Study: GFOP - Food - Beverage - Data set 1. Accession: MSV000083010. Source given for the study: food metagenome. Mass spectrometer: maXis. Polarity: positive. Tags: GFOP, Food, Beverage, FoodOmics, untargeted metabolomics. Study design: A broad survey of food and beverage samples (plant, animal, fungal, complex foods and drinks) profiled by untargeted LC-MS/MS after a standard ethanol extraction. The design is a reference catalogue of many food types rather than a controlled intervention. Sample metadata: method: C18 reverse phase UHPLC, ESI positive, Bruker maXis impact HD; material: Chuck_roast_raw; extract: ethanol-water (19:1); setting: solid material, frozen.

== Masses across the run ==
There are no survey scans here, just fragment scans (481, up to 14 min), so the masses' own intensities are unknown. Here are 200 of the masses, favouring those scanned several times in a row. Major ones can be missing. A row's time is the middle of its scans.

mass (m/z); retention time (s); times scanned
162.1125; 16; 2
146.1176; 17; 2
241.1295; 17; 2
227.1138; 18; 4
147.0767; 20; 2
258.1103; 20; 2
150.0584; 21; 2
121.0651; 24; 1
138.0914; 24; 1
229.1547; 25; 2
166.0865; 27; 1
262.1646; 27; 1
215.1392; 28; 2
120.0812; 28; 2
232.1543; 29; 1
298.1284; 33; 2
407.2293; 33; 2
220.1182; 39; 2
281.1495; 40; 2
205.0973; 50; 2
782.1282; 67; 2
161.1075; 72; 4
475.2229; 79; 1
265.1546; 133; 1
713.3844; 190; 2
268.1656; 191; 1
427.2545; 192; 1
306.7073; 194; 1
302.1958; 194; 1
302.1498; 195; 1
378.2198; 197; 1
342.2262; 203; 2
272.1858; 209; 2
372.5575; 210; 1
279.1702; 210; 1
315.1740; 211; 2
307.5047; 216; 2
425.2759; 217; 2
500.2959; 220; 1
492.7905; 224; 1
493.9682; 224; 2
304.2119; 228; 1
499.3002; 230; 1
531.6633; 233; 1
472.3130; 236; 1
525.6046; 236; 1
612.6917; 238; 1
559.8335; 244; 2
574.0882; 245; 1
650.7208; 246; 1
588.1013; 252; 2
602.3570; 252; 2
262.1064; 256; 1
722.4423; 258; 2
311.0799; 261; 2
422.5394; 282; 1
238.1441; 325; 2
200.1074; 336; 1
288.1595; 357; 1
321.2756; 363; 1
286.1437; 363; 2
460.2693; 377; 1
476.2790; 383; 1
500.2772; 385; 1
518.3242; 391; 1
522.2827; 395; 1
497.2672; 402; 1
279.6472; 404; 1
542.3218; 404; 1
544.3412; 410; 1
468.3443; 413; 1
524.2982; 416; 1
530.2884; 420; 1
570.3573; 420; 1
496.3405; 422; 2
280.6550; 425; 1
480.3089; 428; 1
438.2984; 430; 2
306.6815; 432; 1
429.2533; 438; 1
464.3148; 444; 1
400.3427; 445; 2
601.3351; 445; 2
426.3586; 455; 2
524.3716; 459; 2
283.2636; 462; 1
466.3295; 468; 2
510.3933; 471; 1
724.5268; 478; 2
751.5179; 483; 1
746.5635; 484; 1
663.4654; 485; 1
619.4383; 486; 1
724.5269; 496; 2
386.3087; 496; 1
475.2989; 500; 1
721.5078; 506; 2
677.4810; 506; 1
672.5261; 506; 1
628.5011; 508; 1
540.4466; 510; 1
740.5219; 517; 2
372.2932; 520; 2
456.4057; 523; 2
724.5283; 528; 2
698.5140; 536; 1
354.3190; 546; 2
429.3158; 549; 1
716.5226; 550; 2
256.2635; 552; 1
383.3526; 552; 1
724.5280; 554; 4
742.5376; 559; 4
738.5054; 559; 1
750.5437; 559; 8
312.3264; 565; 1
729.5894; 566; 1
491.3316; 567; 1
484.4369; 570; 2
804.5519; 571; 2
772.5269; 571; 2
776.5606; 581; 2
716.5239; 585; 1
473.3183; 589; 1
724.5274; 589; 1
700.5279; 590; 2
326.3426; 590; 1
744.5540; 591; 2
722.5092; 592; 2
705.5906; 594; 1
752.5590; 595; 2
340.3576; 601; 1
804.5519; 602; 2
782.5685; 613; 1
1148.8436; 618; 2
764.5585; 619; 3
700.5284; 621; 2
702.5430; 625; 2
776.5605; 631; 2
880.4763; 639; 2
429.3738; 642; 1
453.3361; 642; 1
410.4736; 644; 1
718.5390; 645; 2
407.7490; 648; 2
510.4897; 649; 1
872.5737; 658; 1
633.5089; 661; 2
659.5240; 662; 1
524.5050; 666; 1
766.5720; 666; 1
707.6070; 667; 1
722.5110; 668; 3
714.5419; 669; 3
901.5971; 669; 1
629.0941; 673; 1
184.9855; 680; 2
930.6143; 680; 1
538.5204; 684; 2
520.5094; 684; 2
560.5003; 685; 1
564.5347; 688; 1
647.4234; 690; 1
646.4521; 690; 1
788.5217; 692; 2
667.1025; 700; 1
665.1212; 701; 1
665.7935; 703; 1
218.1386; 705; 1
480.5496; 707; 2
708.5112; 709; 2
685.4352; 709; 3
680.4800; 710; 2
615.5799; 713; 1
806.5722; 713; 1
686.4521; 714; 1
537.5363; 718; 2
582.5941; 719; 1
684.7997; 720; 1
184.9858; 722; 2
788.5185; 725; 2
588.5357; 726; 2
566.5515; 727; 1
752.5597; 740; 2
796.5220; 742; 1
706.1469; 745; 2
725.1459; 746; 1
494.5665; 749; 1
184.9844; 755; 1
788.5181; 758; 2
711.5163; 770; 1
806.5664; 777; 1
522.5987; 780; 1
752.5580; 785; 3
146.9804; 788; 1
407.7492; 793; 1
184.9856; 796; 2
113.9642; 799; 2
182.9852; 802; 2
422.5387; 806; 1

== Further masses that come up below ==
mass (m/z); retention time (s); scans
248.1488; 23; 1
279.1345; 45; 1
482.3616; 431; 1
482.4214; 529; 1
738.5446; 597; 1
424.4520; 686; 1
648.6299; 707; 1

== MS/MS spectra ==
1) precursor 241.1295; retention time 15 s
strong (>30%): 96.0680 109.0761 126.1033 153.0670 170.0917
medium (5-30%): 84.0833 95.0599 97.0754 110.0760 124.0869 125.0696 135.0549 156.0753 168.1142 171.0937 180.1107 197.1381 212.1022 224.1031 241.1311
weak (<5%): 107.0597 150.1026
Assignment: Neutral formula C10H16N4O3 ([M+H]+); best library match Anserine, SMILES Cn1cncc1CC(N=C(O)CCN)C(=O)O. Belongs to Organic acids and derivatives / Peptidomimetics.
Assigned peaks: m/z 95.0599 C5H7N2+ (piece *Cc1cncn1C); m/z 97.0754 C5H9N2+ (piece *Cc1cncn1C); m/z 109.0761 C6H9N2+; m/z 124.0869 C6H10N3+; m/z 126.1033 C6H12N3+; m/z 135.0549 C7H7N2O+; m/z 150.1026 C8H12N3+ loss of C2H5NO3; m/z 153.0670 C7H9N2O2+ (piece *C(Cc1cncn1C)C(=O)O); m/z 168.1142 C8H14N3O+ loss of C2H3NO2; m/z 224.1031 C10H14N3O3+ loss of NH3; m/z 241.1311 C10H17N4O3+ precursor

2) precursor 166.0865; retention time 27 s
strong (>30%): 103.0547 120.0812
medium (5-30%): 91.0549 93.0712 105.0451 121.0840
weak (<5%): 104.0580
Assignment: [M+H]+ of Phenylalanine (C9H11NO2); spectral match. NC(Cc1ccccc1)C(=O)O. (Carboxylic acids and derivatives).
Assigned peaks: m/z 91.0549 C7H7+ benzyl/tropylium; m/z 103.0547 C8H7+ loss of CH5NO2; m/z 120.0812 C8H10N+ phenylalanine immonium

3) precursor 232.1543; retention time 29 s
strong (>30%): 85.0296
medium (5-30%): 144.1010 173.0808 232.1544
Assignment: Lipid: CAR 4:0 (C11H21NO4, [M+H]+).
Assigned peaks: m/z 173.0808 C8H13O4+ loss of C3H9N; m/z 232.1544 C11H22NO4+ precursor

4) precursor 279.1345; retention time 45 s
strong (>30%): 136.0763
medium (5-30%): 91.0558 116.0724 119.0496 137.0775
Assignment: tyrosyl-proline, NC(Cc1ccc(O)cc1)C(=O)N1CCCC1C(=O)O or a close isomer (C14H18N2O4, [M+H]+). Estimated probability 0.95. Likely class: Carboxylic acids and derivatives.
Assigned peaks: m/z 119.0496 C8H7O+; m/z 136.0763 C8H10NO+

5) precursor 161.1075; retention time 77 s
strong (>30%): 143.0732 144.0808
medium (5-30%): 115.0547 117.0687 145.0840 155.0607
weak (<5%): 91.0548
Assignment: Likely Tryptamine, NCCc1c[nH]c2ccccc12 (C10H12N2, [M+H]+). Estimated probability 0.83. Likely class: Indoles and derivatives.
Chance of each structure for C10H12N2 [M+H]+: Tryptamine, NCCc1c[nH]c2ccccc12 (83%); something else (17%)
Assigned peaks: m/z 91.0548 C7H7+ loss of C3H6N2; m/z 115.0547 C9H7+ loss of CH6N2; m/z 143.0732 C10H9N+•; m/z 144.0808 C10H10N+ loss of NH3

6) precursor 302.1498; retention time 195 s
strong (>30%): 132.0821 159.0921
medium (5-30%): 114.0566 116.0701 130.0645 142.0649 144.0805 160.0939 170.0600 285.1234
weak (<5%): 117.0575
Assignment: [M+H]+ of C16H19N3O3; probably trp-pro, NC(Cc1c[nH]c2ccccc12)C(=O)N1CCCC1C(=O)O or a near isomer. Estimated probability 0.85. Likely class: Carboxylic acids and derivatives.
Assigned peaks: m/z 116.0701 C5H10NO2+; m/z 130.0645 C9H8N+; m/z 142.0649 C10H8N+; m/z 144.0805 C10H10N+; m/z 159.0921 C10H11N2+; m/z 170.0600 C11H8NO+; m/z 285.1234 C16H17N2O3+ loss of NH3

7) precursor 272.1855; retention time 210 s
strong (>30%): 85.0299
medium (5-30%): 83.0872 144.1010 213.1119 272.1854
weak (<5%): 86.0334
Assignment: Lipid: CAR 7:1 (C14H25NO4, [M+H]+).
Assigned peaks: m/z 213.1119 C11H17O4+ loss of C3H9N; m/z 272.1854 C14H26NO4+ precursor

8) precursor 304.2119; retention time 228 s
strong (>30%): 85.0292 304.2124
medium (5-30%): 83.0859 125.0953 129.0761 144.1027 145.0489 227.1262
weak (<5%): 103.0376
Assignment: Fragments are those of a acylcarnitine. Mass fits CAR 8:0;O, C15H29NO5, as [M+H]+.
Assigned peaks: m/z 83.0859 C6H11+; m/z 85.0292 C4H5O2+; m/z 144.1027 C7H14NO2+; m/z 145.0489 C6H9O4+; m/z 304.2124 C15H30NO5+ precursor

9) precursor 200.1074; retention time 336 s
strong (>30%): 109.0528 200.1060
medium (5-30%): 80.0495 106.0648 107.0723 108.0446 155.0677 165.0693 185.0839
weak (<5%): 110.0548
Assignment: Tentatively 3-(4-methylanilino)phenol, Cc1ccc(Nc2cccc(O)c2)cc1 or a related isomer (C13H13NO, [M+H]+). Estimated probability 0.50. Likely class: Benzene and substituted derivatives.
Assigned peaks: m/z 80.0495 C5H6N+; m/z 106.0648 C7H8N+ loss of C6H6O; m/z 108.0446 C6H6NO+ loss of C7H8; m/z 109.0528 C6H7NO+•; m/z 165.0693 C13H9+ loss of H2O + NH3; m/z 185.0839 C12H11NO+•; m/z 200.1060 C13H14NO+ precursor

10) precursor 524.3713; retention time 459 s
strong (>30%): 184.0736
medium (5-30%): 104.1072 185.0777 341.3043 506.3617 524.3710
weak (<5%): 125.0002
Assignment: Lipid: LPC 18:0 (C26H54NO7P, [M+H]+).
Assigned peaks: m/z 104.1072 C5H14NO+; m/z 125.0002 C2H6O4P+; m/z 184.0736 C5H15NO4P+; m/z 341.3043 C21H41O3+; m/z 506.3617 C26H53NO6P+ loss of H2O; m/z 524.3710 C26H55NO7P+ precursor

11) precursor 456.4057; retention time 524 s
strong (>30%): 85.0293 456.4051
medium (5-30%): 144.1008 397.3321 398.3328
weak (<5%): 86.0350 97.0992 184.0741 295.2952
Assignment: CAR 20:0, C27H53NO4, [M+H]+; acylcarnitine by its class-specific fragments.
Assigned peaks: m/z 85.0293 C4H5O2+; m/z 397.3321 C24H45O4+ loss of C3H9N; m/z 456.4051 C27H54NO4+ precursor

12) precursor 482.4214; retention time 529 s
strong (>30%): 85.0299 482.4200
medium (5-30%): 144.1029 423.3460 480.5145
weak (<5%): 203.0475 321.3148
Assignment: CAR 22:1, C29H55NO4, [M+H]+; acylcarnitine by its class-specific fragments. The chain is known only by its carbons and double bonds.
Assigned peaks: m/z 144.1029 C7H14NO2+; m/z 321.3148 C22H41O+; m/z 423.3460 C26H47O4+ loss of C3H9N; m/z 482.4200 C29H56NO4+ precursor

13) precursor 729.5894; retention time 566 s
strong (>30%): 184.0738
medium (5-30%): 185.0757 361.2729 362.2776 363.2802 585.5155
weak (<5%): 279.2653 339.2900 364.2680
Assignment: Fragments are those of a sphingomyelin. Mass fits SM 36:2;O2, C41H81N2O6P, as [M+H]+. Sum composition; the individual chains are not resolved.
Assigned peaks: m/z 184.0738 C5H15NO4P+; m/z 339.2900 C21H39O3+; m/z 361.2729 C23H37O3+

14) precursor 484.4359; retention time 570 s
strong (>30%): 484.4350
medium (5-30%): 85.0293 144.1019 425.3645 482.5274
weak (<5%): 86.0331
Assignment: Fragments are those of a acylcarnitine. Mass fits CAR 22:0, C29H57NO4, as [M+H]+. The spectrum gives chain length, not branching or attachment site.
Assigned peaks: m/z 85.0293 C4H5O2+; m/z 144.1019 C7H14NO2+; m/z 425.3645 C26H49O4+ loss of C3H9N; m/z 484.4350 C29H58NO4+ precursor

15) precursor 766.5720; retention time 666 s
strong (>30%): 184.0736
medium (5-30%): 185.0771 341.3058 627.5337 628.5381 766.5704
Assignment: Lipid: PC O-36:5 (C44H80NO7P, [M+H]+).
Assigned peaks: m/z 184.0736 C5H15NO4P+; m/z 341.3058 C21H41O3+; m/z 627.5337 C41H71O4+; m/z 766.5704 C44H81NO7P+ precursor

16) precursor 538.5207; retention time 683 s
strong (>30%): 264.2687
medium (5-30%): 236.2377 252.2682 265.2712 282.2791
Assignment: Fragments are those of a ceramide. Mass fits Cer 18:1;O2/16:0, C34H67NO3, as [M+H]+. Double-bond positions are not determined.
Assigned peaks: m/z 236.2377 C16H30N+; m/z 252.2682 C17H34N+; m/z 264.2687 C18H34N+; m/z 282.2791 C18H36NO+

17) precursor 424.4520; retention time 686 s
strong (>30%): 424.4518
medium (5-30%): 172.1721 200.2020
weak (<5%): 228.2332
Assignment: Tentatively N-hexadecyldodecanamide, CCCCCCCCCCCCCCCCNC(=O)CCCCCCCCCCC or a related isomer (C28H57NO, [M+H]+). A better scan would help confirm this. Estimated probability 0.50.
Chance of each structure for C28H57NO [M+H]+: N-hexadecyldodecanamide, CCCCCCCCCCCCCCCCNC(=O)CCCCCCCCCCC (32%); N-dodecylhexadecanamide, CCCCCCCCCCCCCCCC(=O)NCCCCCCCCCCCC (21%); N-tetradecyltetradecanamide, CCCCCCCCCCCCCCNC(=O)CCCCCCCCCCCCC (15%); something else (32%)
Assigned peaks: m/z 200.2020 C12H26NO+; m/z 228.2332 C14H30NO+; m/z 424.4518 C28H58NO+ precursor

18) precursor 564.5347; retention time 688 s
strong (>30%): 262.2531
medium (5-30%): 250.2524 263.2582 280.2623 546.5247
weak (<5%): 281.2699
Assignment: Tentatively the lipid Cer 36:2;O2 (C36H69NO3, [M+H]+). A better scan would help confirm this. Estimated probability 0.53.
Assigned peaks: m/z 250.2524 C17H32N+; m/z 262.2531 C18H32N+; m/z 546.5247 C36H68NO2+ loss of H2O

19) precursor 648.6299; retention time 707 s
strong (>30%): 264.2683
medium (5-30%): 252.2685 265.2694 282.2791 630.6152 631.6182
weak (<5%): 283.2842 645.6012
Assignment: [M+H]+ of Cer 18:1;O2/24:1, C42H81NO3 (rule-based lipid annotation).
Assigned peaks: m/z 252.2685 C17H34N+; m/z 264.2683 C18H34N+; m/z 282.2791 C18H36NO+

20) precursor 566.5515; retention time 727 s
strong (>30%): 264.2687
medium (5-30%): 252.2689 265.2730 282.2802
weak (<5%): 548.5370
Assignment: [M+H]+ of Cer 18:1;O2/18:0, C36H71NO3 (rule-based lipid annotation). Double-bond positions are not determined.
Assigned peaks: m/z 252.2689 C17H34N+; m/z 264.2687 C18H34N+; m/z 282.2802 C18H36NO+

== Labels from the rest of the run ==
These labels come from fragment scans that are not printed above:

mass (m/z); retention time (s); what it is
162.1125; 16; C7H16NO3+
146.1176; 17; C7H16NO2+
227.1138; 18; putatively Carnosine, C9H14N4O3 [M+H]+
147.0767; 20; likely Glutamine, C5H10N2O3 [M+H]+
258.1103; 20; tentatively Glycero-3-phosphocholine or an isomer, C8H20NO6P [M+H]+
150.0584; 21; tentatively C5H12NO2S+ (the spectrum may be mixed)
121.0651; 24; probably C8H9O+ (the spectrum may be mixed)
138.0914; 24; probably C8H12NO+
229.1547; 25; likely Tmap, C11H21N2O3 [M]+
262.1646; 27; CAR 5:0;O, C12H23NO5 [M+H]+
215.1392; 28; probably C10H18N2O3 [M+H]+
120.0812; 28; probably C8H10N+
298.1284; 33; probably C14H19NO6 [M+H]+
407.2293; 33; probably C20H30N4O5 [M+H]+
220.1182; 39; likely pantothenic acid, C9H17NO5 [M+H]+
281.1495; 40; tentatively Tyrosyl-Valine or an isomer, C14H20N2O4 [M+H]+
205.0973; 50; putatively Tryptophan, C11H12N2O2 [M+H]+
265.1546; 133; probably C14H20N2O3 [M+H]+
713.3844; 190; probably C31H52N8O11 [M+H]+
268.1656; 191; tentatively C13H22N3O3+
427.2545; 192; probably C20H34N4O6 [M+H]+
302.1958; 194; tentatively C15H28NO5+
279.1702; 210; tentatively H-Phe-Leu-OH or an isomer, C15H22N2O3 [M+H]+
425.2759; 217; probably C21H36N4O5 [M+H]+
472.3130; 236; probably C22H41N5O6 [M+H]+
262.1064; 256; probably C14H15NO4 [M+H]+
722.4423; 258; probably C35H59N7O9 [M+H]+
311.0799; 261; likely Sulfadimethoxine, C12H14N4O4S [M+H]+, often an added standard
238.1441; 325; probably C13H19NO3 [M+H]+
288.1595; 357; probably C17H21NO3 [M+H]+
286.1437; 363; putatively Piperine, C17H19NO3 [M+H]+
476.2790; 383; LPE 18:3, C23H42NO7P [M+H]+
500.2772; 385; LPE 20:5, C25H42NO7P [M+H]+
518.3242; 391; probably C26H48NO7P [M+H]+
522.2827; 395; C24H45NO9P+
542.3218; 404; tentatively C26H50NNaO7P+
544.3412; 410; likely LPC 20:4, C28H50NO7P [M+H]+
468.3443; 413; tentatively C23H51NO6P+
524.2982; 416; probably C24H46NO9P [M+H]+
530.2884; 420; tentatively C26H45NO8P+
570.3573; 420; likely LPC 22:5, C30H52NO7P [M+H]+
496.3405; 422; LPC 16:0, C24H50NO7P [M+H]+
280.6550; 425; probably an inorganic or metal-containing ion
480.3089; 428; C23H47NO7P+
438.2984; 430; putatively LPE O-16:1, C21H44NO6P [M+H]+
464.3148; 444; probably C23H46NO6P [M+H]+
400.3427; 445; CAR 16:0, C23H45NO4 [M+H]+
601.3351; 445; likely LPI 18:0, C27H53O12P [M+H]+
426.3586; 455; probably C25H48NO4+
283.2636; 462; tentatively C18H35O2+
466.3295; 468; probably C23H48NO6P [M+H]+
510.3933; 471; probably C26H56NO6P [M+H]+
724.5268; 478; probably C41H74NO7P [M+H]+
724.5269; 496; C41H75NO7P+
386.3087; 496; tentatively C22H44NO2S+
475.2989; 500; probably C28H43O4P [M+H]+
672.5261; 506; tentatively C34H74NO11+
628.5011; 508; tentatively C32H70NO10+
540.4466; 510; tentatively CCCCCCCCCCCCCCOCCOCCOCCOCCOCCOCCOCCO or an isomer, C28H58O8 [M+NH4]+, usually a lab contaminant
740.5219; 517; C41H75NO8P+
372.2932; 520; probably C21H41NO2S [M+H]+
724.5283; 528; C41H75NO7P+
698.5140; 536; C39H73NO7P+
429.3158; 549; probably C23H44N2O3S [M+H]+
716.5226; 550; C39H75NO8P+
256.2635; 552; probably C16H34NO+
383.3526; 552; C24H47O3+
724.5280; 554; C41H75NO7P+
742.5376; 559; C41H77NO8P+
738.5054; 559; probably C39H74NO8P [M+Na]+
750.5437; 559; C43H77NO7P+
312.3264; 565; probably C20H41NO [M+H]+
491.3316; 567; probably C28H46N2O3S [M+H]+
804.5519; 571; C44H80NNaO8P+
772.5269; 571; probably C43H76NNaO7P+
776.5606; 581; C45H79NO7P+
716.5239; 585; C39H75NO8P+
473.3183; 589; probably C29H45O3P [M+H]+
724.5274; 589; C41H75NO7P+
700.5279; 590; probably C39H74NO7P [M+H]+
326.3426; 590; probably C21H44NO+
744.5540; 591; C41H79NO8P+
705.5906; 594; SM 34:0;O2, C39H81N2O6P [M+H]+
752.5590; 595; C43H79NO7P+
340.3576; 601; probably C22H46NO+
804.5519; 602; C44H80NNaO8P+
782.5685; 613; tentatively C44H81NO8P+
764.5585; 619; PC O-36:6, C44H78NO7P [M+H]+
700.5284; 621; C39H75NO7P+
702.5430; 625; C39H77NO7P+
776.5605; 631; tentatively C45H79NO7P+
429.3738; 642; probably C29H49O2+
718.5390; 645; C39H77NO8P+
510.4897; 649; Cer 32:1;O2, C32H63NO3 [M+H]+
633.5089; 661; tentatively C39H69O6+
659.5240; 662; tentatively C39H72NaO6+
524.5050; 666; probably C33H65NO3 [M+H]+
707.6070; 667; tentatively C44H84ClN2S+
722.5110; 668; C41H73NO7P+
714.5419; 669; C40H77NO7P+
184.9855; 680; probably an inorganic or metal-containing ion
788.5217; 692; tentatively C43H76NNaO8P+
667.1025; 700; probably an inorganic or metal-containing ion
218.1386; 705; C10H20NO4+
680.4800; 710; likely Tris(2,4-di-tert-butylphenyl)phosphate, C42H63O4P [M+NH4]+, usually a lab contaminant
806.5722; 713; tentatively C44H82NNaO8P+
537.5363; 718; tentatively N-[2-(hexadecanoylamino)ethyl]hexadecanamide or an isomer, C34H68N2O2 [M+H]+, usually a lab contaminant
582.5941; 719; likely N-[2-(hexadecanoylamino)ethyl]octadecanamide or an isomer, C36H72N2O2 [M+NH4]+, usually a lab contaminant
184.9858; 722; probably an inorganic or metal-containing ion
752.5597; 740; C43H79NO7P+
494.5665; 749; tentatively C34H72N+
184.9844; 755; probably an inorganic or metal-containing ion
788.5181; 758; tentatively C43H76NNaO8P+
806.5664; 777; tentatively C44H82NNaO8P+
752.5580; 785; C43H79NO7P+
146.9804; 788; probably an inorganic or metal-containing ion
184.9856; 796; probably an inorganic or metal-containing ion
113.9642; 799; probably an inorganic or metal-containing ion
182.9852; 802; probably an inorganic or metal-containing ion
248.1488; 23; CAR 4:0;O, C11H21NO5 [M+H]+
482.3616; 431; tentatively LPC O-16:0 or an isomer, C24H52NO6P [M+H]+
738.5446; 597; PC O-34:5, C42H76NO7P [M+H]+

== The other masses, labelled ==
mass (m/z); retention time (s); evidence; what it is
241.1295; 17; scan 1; putatively Anserine, C10H16N4O3 [M+H]+
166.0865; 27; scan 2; putatively Phenylalanine, C9H11NO2 [M+H]+
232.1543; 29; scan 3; CAR 4:0, C11H21NO4 [M+H]+
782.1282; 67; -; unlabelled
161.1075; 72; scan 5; likely Tryptamine, C10H12N2 [M+H]+
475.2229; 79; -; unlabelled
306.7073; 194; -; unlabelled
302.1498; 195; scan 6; likely trp-pro or an isomer, C16H19N3O3 [M+H]+
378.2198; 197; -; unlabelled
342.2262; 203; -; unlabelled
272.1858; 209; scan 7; CAR 7:1, C14H25NO4 [M+H]+
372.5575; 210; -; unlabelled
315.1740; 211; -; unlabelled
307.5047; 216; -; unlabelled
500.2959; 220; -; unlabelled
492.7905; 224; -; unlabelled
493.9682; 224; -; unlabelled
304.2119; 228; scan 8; CAR 8:0;O, C15H29NO5 [M+H]+
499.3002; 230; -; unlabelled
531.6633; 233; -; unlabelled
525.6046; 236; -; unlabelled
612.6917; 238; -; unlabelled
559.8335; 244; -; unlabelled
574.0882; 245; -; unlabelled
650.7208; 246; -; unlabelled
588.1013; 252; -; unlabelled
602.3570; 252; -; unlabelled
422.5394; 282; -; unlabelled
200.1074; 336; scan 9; tentatively 3-(4-methylanilino)phenol or an isomer, C13H13NO [M+H]+
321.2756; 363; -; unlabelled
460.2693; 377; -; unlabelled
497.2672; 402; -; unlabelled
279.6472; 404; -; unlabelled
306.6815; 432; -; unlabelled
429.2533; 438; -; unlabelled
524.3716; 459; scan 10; LPC 18:0, C26H54NO7P [M+H]+
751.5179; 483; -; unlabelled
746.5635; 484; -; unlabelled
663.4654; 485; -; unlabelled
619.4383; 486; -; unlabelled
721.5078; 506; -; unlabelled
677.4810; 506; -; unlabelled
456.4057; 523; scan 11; CAR 20:0, C27H53NO4 [M+H]+
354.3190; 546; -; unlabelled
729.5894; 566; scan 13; SM 36:2;O2, C41H81N2O6P [M+H]+
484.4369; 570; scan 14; CAR 22:0, C29H57NO4 [M+H]+
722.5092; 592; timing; probably [M+Na]+ of the molecule that gives 700.5279 (C39H74NO7P)
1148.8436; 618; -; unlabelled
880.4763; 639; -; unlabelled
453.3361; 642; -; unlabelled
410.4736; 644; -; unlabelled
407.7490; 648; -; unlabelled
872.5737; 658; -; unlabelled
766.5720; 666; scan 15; PC O-36:5, C44H80NO7P [M+H]+
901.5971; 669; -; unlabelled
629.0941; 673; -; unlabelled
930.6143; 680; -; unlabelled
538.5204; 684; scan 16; Cer 18:1;O2/16:0, C34H67NO3 [M+H]+
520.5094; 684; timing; probably [M+H-H2O]+ of the molecule that gives 538.5204 (Cer 18:1;O2/16:0)
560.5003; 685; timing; probably [M+Na]+ of the molecule that gives 538.5204 (Cer 18:1;O2/16:0)
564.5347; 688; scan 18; tentatively Cer 36:2;O2, C36H69NO3 [M+H]+
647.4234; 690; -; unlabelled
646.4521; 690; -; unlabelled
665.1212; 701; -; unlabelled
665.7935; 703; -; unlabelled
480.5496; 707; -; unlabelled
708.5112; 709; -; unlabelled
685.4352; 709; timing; probably [M+Na]+ of the molecule that gives 680.4800 (likely Tris(2,4-di-tert-butylphenyl)phosphate), usually a lab contaminant
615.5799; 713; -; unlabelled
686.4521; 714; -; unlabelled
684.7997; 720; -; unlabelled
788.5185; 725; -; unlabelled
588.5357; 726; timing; probably [M+Na]+ of the molecule that gives 566.5515 (Cer 18:1;O2/18:0)
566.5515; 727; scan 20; Cer 18:1;O2/18:0, C36H71NO3 [M+H]+
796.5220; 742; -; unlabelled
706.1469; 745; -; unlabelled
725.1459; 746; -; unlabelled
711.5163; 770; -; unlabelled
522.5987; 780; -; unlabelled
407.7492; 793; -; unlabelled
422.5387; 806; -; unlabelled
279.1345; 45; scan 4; tyrosyl-proline or an isomer, C14H18N2O4 [M+H]+
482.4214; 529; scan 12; CAR 22:1, C29H55NO4 [M+H]+
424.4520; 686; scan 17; tentatively N-hexadecyldodecanamide or an isomer, C28H57NO [M+H]+
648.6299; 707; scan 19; Cer 18:1;O2/24:1, C42H81NO3 [M+H]+

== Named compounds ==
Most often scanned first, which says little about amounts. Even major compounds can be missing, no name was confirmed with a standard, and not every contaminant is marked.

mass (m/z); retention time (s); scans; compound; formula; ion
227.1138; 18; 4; putatively Carnosine; C9H14N4O3; [M+H]+
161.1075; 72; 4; likely Tryptamine; C10H12N2; [M+H]+
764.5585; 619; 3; PC O-36:6; C44H78NO7P; [M+H]+
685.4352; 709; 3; likely Tris(2,4-di-tert-butylphenyl)phosphate, usually a lab contaminant; C42H63O4P; probably [M+Na]+
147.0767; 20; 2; likely Glutamine; C5H10N2O3; [M+H]+
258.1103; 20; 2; tentatively Glycero-3-phosphocholine or an isomer; C8H20NO6P; [M+H]+
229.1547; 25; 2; likely Tmap; C11H21N2O3; [M]+
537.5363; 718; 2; tentatively N-[2-(hexadecanoylamino)ethyl]hexadecanamide or an isomer, usually a lab contaminant; C34H68N2O2; [M+H]+
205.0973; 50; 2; putatively Tryptophan; C11H12N2O2; [M+H]+
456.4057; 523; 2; CAR 20:0; C27H53NO4; [M+H]+
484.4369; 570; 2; CAR 22:0; C29H57NO4; [M+H]+
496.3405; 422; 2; LPC 16:0; C24H50NO7P; [M+H]+
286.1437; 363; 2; putatively Piperine; C17H19NO3; [M+H]+
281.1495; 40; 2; tentatively Tyrosyl-Valine or an isomer; C14H20N2O4; [M+H]+
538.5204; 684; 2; Cer 18:1;O2/16:0; C34H67NO3; [M+H]+
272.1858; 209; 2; CAR 7:1; C14H25NO4; [M+H]+
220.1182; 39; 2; likely pantothenic acid; C9H17NO5; [M+H]+
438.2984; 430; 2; putatively LPE O-16:1; C21H44NO6P; [M+H]+
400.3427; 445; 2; CAR 16:0; C23H45NO4; [M+H]+
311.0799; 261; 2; likely Sulfadimethoxine, often an added standard; C12H14N4O4S; [M+H]+
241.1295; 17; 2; putatively Anserine; C10H16N4O3; [M+H]+
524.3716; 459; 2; LPC 18:0; C26H54NO7P; [M+H]+
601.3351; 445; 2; likely LPI 18:0; C27H53O12P; [M+H]+
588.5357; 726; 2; Cer 18:1;O2/18:0; C36H71NO3; probably [M+Na]+
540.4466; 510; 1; tentatively CCCCCCCCCCCCCCOCCOCCOCCOCCOCCOCCOCCO or an isomer, usually a lab contaminant; C28H58O8; [M+NH4]+
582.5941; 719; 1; likely N-[2-(hexadecanoylamino)ethyl]octadecanamide or an isomer, usually a lab contaminant; C36H72N2O2; [M+NH4]+
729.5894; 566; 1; SM 36:2;O2; C41H81N2O6P; [M+H]+
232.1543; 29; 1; CAR 4:0; C11H21NO4; [M+H]+
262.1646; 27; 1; CAR 5:0;O; C12H23NO5; [M+H]+
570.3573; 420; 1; likely LPC 22:5; C30H52NO7P; [M+H]+
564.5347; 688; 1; tentatively Cer 36:2;O2; C36H69NO3; [M+H]+
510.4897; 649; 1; Cer 32:1;O2; C32H63NO3; [M+H]+
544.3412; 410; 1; likely LPC 20:4; C28H50NO7P; [M+H]+
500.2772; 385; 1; LPE 20:5; C25H42NO7P; [M+H]+
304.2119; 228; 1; CAR 8:0;O; C15H29NO5; [M+H]+
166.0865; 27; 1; putatively Phenylalanine; C9H11NO2; [M+H]+
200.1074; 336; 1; tentatively 3-(4-methylanilino)phenol or an isomer; C13H13NO; [M+H]+
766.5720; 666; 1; PC O-36:5; C44H80NO7P; [M+H]+
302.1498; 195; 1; likely trp-pro or an isomer; C16H19N3O3; [M+H]+
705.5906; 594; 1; SM 34:0;O2; C39H81N2O6P; [M+H]+
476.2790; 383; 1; LPE 18:3; C23H42NO7P; [M+H]+
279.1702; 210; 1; tentatively H-Phe-Leu-OH or an isomer; C15H22N2O3; [M+H]+
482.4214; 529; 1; CAR 22:1; C29H55NO4; [M+H]+
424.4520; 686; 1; tentatively N-hexadecyldodecanamide or an isomer; C28H57NO; [M+H]+
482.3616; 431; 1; tentatively LPC O-16:0 or an isomer; C24H52NO6P; [M+H]+
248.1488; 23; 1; CAR 4:0;O; C11H21NO5; [M+H]+
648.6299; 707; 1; Cer 18:1;O2/24:1; C42H81NO3; [M+H]+
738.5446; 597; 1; PC O-34:5; C42H76NO7P; [M+H]+
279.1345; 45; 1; tyrosyl-proline or an isomer; C14H18N2O4; [M+H]+